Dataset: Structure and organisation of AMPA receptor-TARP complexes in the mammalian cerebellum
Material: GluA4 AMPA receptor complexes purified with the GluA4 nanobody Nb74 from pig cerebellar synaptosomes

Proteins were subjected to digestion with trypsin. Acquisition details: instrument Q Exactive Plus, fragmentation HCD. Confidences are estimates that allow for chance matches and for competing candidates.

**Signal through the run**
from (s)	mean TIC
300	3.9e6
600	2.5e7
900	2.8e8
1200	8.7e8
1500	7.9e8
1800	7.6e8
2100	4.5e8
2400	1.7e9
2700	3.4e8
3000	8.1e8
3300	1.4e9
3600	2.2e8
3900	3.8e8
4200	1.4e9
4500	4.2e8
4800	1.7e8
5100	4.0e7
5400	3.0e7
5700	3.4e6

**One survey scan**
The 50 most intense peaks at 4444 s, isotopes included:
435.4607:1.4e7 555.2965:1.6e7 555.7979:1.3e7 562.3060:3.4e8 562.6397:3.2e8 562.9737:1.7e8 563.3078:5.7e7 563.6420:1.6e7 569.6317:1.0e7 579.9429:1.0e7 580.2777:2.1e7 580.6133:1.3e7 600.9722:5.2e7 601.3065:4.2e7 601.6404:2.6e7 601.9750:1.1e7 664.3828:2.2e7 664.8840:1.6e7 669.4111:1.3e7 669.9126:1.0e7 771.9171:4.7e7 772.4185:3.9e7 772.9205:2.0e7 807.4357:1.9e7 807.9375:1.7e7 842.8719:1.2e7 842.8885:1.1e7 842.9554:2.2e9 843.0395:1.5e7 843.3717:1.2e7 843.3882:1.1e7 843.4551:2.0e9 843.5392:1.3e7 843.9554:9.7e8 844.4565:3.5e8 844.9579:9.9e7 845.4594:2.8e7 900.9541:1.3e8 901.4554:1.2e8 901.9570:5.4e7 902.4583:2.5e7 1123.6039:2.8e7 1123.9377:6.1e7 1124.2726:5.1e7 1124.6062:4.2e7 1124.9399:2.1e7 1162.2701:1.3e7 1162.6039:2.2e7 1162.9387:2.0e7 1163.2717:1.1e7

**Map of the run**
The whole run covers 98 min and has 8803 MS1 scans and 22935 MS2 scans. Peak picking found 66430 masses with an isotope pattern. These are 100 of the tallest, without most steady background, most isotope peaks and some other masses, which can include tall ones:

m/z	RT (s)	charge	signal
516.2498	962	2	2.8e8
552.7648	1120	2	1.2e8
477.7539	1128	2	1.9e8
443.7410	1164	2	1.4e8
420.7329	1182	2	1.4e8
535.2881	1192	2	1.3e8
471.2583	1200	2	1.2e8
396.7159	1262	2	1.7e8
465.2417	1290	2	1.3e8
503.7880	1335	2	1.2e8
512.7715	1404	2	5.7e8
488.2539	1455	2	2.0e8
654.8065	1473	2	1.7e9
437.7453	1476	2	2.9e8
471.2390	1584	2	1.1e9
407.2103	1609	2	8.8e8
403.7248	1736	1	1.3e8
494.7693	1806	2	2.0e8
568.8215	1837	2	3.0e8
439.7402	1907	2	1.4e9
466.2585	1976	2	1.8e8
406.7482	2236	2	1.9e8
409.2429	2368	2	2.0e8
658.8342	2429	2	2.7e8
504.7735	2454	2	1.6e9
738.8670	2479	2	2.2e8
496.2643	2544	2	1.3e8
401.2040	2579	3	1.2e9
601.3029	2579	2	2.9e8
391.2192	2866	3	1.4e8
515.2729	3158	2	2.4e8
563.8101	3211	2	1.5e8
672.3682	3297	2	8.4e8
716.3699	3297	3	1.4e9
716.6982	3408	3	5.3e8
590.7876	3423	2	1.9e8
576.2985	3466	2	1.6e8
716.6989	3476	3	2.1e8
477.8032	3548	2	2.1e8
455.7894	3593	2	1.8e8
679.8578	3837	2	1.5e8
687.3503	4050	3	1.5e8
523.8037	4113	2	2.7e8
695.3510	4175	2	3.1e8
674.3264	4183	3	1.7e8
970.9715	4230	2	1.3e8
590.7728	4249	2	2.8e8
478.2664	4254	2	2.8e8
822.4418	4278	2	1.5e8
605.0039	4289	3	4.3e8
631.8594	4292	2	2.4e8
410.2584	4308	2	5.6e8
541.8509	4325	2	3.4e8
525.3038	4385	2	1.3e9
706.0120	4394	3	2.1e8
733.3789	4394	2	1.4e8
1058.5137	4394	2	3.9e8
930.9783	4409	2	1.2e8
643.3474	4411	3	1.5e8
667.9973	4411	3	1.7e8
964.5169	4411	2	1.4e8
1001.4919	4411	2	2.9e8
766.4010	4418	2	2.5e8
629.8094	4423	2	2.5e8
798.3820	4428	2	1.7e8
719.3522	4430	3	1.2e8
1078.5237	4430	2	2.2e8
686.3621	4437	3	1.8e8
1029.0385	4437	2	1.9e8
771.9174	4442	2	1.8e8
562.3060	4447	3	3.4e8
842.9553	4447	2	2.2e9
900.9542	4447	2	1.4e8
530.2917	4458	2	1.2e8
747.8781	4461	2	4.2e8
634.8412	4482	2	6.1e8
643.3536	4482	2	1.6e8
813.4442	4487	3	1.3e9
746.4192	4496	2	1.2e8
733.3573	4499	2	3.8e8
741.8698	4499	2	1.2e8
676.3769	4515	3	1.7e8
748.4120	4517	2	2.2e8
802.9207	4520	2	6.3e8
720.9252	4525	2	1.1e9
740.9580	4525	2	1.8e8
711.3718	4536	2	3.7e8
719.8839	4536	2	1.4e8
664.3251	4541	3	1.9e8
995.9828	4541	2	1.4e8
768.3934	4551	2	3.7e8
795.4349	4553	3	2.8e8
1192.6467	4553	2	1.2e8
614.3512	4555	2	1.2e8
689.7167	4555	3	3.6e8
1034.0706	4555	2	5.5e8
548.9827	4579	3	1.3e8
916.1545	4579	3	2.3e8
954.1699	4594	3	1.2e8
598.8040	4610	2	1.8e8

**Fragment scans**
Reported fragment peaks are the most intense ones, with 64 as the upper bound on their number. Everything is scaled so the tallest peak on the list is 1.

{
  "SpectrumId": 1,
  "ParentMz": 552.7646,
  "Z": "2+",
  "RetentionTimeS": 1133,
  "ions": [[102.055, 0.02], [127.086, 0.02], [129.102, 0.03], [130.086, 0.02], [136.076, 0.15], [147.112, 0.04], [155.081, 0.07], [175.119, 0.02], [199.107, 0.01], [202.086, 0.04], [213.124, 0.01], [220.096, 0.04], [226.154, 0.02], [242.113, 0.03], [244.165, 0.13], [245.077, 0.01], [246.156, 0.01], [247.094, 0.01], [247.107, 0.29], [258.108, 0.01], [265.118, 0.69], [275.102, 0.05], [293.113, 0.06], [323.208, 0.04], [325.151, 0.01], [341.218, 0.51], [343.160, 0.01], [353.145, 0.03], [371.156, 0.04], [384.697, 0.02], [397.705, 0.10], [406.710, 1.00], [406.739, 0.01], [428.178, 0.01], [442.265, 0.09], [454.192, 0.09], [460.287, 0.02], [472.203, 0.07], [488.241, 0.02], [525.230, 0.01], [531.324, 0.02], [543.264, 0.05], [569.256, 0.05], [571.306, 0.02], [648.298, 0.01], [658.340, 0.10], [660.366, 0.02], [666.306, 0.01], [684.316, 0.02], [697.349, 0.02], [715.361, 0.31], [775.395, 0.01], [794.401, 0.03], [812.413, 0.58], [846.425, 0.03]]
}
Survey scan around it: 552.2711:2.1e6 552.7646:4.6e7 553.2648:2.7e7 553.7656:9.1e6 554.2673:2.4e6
Possible identities: {"EYPGSETPPK": "high"}
Labelled peaks: y8^2 at 406.71, a2 at 265.12, y8 at 812.41, y3 at 341.22, y7 at 715.36, Imm-Y at 136.08, y2 at 244.17, y8-H2O^2 at 397.71, y6 at 658.34, y4 at 442.27, int PG at 155.08, int PGSET at 472.20, b2 at 293.11, int PGSETP at 569.26, b2-H2O at 275.10, y1 at 147.11, y3-H2O at 323.21, int PGSE at 371.16, y8-H2O at 794.40, int PGS at 242.11, y1-H2O at 129.10, y7-H2O at 697.35, y2-H2O at 226.15, int PG-CO at 127.09, y1-NH3 at 130.09, y5 at 571.31, a1 at 102.06, y9^2 at 488.24, int TP at 199.11
Apparently also in the isolation window: QEADEATLAR, charge 2, m/z 552.27; its peaks: y1 at 175.12, y2 at 246.16, b2 at 258.11, y4 at 460.29, y5 at 531.32, y6 at 660.37, y7 at 775.40, y8 at 846.43

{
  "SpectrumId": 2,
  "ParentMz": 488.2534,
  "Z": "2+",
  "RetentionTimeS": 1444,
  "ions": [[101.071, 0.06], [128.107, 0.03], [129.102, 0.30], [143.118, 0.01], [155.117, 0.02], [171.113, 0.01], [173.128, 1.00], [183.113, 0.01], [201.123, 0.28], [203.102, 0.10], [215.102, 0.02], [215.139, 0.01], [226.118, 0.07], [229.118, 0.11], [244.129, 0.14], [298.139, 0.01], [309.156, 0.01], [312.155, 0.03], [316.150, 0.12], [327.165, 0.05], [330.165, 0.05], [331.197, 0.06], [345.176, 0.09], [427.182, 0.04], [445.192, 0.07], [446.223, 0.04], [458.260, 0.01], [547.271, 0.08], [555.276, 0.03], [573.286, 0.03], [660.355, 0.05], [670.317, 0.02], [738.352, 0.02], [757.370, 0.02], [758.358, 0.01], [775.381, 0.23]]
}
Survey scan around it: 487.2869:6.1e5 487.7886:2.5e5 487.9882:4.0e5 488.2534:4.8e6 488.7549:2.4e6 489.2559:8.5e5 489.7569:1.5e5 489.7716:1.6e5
Possible identities: {"LSDIGVEDK": "fairly high"}
Labelled peaks: a2 at 173.13, y1-H2O at 129.10, b2 at 201.12, y7 at 775.38, y2-H2O at 244.13, b3 at 316.15, int DI at 229.12, y5 at 547.27, y6 at 660.36, y7-H2O at 757.37, int IG-CO at 143.12, y7-NH3 at 758.36, int IG at 171.11, b2-H2O at 183.11, b3-H2O at 298.14

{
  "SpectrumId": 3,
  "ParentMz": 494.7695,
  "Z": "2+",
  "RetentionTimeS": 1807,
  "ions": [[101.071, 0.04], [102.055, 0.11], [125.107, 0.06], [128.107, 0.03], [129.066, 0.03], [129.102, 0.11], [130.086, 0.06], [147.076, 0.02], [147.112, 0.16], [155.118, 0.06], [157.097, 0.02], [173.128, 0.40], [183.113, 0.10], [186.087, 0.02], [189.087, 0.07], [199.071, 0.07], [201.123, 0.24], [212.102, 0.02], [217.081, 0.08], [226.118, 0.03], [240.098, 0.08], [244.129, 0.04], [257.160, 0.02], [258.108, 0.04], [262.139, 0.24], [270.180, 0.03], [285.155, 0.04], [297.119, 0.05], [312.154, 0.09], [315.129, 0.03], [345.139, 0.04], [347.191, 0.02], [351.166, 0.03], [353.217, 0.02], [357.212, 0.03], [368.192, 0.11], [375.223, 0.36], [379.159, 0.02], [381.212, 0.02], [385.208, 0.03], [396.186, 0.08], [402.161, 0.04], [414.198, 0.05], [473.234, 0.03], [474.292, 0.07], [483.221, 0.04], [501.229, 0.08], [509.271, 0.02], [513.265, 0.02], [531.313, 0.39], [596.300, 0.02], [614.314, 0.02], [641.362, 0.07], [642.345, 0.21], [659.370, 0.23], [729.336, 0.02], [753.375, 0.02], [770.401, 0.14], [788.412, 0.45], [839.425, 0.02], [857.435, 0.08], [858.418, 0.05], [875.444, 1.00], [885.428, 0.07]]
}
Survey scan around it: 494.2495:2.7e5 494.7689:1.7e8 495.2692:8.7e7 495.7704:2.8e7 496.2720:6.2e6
Possible identities: {"LSEQGVLDK": "high"}
Labelled peaks: y8 at 875.44, y7 at 788.41, a2 at 173.13, y5 at 531.31, y3 at 375.22, y2 at 262.14, b2 at 201.12, y6 at 659.37, y6-NH3 at 642.35, y1 at 147.11, y7-H2O at 770.40, y1-H2O at 129.10, Imm-E at 102.06, b2-H2O at 183.11, b3-H2O at 312.15, int EQ-H2O at 240.10, int SE at 217.08, y8-H2O at 857.44, int SE-CO at 189.09, int SE-H2O at 199.07, y4 at 474.29, y6-H2O at 641.36, y1-NH3 at 130.09, y8-NH3 at 858.42, int EQG-H2O at 297.12, int EQGV at 414.20, int SEQG at 402.16, int SEQ at 345.14, int QGV at 285.16, y2-H2O at 244.13, Imm-Q at 101.07, int EQ at 258.11, int GVL at 270.18, int EQG at 315.13, y3-H2O at 357.21, int GVLD at 385.21, int GV at 157.10, b6 at 614.31, b6-H2O at 596.30, int QG at 186.09

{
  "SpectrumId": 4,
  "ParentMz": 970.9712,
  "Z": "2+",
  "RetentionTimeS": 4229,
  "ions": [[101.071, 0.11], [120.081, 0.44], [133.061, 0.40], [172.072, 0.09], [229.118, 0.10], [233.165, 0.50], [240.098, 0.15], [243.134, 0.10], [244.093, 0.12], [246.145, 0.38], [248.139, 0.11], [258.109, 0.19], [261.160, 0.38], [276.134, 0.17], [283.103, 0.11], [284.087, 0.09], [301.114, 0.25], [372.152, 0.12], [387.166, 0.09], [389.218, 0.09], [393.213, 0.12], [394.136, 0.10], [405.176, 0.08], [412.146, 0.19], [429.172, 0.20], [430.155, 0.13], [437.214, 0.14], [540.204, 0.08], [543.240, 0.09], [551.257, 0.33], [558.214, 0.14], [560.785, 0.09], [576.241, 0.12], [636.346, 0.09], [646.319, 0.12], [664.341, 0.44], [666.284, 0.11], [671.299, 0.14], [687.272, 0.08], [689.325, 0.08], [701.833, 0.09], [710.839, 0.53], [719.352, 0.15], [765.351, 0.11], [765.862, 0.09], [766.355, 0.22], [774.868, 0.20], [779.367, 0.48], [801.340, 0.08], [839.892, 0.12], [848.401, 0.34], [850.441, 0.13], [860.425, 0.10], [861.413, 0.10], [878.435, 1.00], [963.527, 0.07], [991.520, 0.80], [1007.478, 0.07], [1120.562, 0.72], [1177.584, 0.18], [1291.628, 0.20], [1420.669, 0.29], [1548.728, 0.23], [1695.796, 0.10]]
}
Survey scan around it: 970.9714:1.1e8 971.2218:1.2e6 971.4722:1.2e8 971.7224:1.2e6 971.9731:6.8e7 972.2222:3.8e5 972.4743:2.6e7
Possible identities: {"LGEHNIDVLEGNEQFIN": "high"}
Labelled peaks: b8 at 878.44, b9 at 991.52, b10 at 1120.56, b13^2 at 710.84, int FI-CO at 233.17, b7 at 779.37, Imm-F at 120.08, b6 at 664.34, y1 at 133.06, int FI at 261.16, y2 at 246.15, b15^2 at 848.40, b5 at 551.26, b13 at 1420.67, int EGN at 301.11, b14 at 1548.73, b14-NH3^2 at 766.36, int GNEQ at 429.17, b14^2 at 774.87, b12 at 1291.63, int EQ at 258.11, b11 at 1177.58, int QF at 276.13, int EQ-H2O at 240.10, b4 at 437.21, a8 at 850.44, int EGNE at 430.16, b15-NH3^2 at 839.89, int NEQ at 372.15, b12^2 at 646.32, int NE at 244.09, y3 at 393.21, int EGN-H2O at 283.10, Imm-Q at 101.07, int QF-CO at 248.14, b8-H2O at 860.43, b8-NH3 at 861.41, b15 at 1695.80, y2-NH3 at 229.12, int LE at 243.13, b13-H2O^2 at 701.83, int GN at 172.07, b10^2 at 560.79, int QFI at 389.22, a6 at 636.35, b14-H2O^2 at 765.86, int EQF-H2O at 387.17, int EQF at 405.18, a9 at 963.53

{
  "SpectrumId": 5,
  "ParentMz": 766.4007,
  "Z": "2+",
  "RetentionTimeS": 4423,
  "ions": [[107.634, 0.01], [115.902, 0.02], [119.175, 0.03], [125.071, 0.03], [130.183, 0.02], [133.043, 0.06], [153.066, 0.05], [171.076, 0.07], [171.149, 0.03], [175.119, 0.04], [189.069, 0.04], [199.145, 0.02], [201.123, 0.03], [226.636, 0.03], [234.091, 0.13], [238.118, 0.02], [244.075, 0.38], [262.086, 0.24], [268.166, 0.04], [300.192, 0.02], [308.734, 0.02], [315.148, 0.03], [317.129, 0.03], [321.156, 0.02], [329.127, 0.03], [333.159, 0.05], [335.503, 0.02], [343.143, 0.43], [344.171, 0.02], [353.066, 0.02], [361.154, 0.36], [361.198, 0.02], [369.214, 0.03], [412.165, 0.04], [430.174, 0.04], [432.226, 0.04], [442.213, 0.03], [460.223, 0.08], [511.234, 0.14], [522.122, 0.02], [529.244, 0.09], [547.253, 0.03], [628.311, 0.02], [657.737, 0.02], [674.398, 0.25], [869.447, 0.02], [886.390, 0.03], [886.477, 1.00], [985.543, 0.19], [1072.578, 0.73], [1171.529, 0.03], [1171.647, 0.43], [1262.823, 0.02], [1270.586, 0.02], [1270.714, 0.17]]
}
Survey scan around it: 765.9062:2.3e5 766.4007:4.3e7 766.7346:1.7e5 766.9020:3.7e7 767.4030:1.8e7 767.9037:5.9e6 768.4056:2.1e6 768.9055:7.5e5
Possible identities: {"C[Carbamidomethyl]TVVSVPDSLLWR": "high"}
Labelled peaks: y7 at 886.48, y9 at 1072.58, b3-H2O at 343.14, y10 at 1171.65, b2-H2O at 244.08, b3 at 361.15, y5 at 674.40, b2 at 262.09, y8 at 985.54, y11 at 1270.71, a2 at 234.09, b5-H2O at 529.24, b4 at 460.22, a1 at 133.04, a3 at 333.16, y1 at 175.12, a4 at 432.23, int TV at 201.12, b5 at 547.25, int VV-CO at 171.15, b4-H2O at 442.21, b6-H2O at 628.31, y7-NH3 at 869.45, int VV at 199.15, y2 at 361.20, y2-NH3 at 344.17, int TVV at 300.19

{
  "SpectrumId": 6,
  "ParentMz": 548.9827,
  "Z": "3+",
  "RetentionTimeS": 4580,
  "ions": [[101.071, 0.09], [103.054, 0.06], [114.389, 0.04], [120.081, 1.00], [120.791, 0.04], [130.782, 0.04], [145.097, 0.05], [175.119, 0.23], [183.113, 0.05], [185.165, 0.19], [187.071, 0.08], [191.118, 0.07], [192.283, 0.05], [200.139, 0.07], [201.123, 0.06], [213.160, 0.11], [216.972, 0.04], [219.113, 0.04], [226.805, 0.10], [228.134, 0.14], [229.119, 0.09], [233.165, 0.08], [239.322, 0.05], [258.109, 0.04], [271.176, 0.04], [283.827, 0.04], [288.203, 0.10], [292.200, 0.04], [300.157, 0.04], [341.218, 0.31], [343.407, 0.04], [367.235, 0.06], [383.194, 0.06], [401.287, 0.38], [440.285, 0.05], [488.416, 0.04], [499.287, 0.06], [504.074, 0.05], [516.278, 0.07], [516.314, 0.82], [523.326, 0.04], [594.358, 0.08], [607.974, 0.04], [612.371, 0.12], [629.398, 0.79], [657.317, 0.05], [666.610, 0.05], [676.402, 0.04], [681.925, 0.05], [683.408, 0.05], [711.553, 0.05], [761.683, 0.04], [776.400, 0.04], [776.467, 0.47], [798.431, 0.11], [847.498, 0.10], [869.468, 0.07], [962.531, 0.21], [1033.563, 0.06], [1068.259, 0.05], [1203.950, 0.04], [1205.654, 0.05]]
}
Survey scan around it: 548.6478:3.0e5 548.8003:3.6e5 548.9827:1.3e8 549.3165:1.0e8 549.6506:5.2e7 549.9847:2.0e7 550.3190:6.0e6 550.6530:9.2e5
Possible identities: {"IVQVTAADAFLDLIR": "high"}
Labelled peaks: Imm-F at 120.08, y4 at 516.31, y5 at 629.40, y6 at 776.47, y3 at 401.29, b3 at 341.22, y1 at 175.12, y8 at 962.53, a2 at 185.17, int VQ at 228.13, b6 at 612.37, b2 at 213.16, b8 at 798.43, y2 at 288.20, y7 at 847.50, Imm-Q at 101.07, int LD at 229.12, int AD at 187.07, b6-H2O at 594.36, b9 at 869.47, int VQ-CO at 200.14, int AF-CO at 191.12, int VT at 201.12, y9 at 1033.56, y4-NH3 at 499.29, b7 at 683.41, int VT-H2O at 183.11, y11 at 1205.65, b4 at 440.29, b5-H2O at 523.33, int AAD at 258.11, y2-NH3 at 271.18, int AF at 219.11

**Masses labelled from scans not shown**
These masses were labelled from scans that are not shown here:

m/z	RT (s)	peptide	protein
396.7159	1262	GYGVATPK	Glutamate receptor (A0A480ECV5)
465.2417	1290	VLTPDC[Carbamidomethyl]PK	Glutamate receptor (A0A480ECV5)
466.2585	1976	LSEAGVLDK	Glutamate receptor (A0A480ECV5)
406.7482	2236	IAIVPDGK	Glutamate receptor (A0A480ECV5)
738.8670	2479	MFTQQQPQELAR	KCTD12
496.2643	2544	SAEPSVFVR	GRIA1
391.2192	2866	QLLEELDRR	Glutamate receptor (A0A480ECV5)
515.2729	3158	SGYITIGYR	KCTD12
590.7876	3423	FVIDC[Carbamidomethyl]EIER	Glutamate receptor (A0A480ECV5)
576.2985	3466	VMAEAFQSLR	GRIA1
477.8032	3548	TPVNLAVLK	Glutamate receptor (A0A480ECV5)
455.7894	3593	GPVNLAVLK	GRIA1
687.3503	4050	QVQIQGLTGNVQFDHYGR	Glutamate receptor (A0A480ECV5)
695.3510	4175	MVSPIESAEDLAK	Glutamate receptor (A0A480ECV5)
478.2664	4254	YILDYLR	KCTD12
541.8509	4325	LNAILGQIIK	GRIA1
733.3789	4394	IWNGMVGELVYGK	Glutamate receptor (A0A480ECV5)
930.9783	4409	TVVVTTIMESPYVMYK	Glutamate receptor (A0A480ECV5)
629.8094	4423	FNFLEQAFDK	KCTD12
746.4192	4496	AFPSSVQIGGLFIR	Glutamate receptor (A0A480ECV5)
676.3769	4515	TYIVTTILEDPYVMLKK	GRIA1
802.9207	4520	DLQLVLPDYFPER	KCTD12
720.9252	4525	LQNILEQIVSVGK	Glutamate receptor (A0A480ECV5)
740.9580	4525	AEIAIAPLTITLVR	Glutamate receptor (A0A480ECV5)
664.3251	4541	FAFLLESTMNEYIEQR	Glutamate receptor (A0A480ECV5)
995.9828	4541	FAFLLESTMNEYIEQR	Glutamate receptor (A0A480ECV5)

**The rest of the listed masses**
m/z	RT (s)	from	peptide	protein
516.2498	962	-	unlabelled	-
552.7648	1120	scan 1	EYPGSETPPK	Glutamate receptor (A0A480ECV5)
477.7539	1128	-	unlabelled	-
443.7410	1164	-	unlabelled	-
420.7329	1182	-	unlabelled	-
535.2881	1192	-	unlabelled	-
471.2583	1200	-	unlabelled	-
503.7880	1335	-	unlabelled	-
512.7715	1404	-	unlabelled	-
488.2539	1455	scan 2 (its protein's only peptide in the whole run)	LSDIGVEDK	ZNF503 (rests on one peptide)
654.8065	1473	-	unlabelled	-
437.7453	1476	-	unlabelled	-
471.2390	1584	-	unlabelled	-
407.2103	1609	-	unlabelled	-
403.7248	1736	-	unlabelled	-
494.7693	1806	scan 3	LSEQGVLDK	GRIA1
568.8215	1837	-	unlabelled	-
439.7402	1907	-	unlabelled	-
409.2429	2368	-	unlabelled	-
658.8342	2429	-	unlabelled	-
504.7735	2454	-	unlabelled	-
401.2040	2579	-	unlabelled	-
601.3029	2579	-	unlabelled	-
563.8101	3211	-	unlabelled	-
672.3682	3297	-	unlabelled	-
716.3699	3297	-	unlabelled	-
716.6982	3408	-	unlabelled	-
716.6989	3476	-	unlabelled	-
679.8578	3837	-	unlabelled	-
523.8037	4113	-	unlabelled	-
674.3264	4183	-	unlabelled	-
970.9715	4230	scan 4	LGEHNIDVLEGNEQFIN	Trypsin (P00761)
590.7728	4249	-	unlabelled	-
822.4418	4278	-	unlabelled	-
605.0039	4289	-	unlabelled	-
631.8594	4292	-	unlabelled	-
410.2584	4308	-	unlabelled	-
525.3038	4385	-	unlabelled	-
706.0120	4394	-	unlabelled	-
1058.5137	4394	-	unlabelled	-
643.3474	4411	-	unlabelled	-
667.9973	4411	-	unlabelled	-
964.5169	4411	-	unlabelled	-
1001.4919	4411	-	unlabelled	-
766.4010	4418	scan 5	C[Carbamidomethyl]TVVSVPDSLLWR	KCTD12
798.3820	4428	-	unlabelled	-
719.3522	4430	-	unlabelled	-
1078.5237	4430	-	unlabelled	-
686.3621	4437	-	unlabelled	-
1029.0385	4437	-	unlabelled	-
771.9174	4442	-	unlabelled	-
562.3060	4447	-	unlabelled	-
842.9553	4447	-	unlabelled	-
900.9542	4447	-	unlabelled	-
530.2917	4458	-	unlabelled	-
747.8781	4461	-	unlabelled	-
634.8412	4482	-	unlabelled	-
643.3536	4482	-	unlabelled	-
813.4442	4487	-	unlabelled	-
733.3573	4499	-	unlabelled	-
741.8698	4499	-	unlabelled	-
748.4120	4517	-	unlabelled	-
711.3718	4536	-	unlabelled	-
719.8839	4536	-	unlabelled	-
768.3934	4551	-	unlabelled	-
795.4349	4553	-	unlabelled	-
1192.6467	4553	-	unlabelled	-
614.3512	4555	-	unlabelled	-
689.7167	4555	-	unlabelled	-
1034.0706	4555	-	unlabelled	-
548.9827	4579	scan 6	IVQVTAADAFLDLIR	Amino acid transporter (H6TB56)
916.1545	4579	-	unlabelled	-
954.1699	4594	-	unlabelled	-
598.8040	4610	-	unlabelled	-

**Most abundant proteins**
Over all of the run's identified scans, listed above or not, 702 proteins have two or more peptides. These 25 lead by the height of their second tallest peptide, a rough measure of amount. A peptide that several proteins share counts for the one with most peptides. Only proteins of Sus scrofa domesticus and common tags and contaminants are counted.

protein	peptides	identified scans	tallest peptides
Glutamate receptor (A0A480ECV5)	124	266	1.1e9 3.1e8 2.1e8
Potassium channel tetramerization domain containing 12 (KCTD12, A0A8W4FMQ4)	66	122	6.3e8 2.8e8 2.5e8
Glutamate receptor (GRIA1, A0A8D1UTC3)	92	189	3.4e8 2.3e8 2.0e8
Trypsin (P00761)	23	30	4.1e8 1.5e8 1.3e8
Myelin proteolipid protein (PLP1, Q712P7)	8	15	9.2e7 9.2e7 8.4e7
Sodium/potassium-transporting ATPase subunit alpha-2 (ATP1A2, D2WKD8)	49	77	7.1e7 5.4e7 2.9e7
Dihydrolipoyllysine-residue succinyltransferase component of 2-oxoglutarate dehydrogenase complex, mitochondrial (DLST, Q9N0F1)	28	44	4.9e7 4.7e7 2.7e7
Septin (A0A173G6H5)	46	72	4.3e7 4.0e7 2.4e7
Glutamate receptor (GRIA2, A0A4X1U552)	47	71	5.5e7 4.0e7 2.7e7
Amino acid transporter (H6TB56)	17	33	1.3e8 3.7e7 2.8e7
Adenosylhomocysteinase (AHCYL1, A0A4X1TEF2)	44	65	4.4e7 3.4e7 3.3e7
2',3'-cyclic-nucleotide 3'-phosphodiesterase (CNP, A0A4X1U7M1)	30	44	4.5e7 3.4e7 1.9e7
Glial fibrillary acidic protein (A0A8D0NNR1)	38	59	3.1e7 2.9e7 2.1e7
Glutamate receptor (GRIA3, A0A4X1W0Q9)	49	66	3.0e7 2.8e7 2.3e7
Septin (A0A173G6H3)	37	48	5.0e7 2.3e7 2.2e7
Septin 4 (SEPTIN4, A0A8D0MUH8)	23	31	3.0e7 2.2e7 9.3e6
Inositol 1,4,5-trisphosphate receptor (ITPR1, A0A8D0Q4R5)	148	189	3.2e7 2.1e7 2.0e7
Electrogenic sodium bicarbonate cotransporter 1 (SLC4A4, Q4U116)	22	31	2.3e7 2.0e7 5.5e6
Calnexin (A0A8D1Y884)	33	47	2.3e7 1.7e7 1.3e7
Voltage-dependent calcium channel gamma-8 subunit (A0A4X1VPU0)	11	19	3.0e7 1.7e7 1.7e7
2-oxoglutarate dehydrogenase complex component E1 (A0A480IZC4)	57	71	1.7e7 1.6e7 1.5e7
Dihydropyrimidinase-related protein 2 (DPYSL2, F1RJT3)	23	40	1.8e7 1.6e7 1.5e7
Guanine nucleotide binding protein (G protein), beta polypeptide 1 (GNB1, A0A0B8RZJ8)	23	31	1.6e7 1.6e7 1.5e7
Voltage-dependent calcium channel gamma-2 subunit (CACNG2, A0A4X1U4N8)	11	14	2.9e7 1.6e7 1.0e7
Cerebellin 1 precursor (CBLN1, A8S2B8)	20	25	4.0e7 1.5e7 9.3e6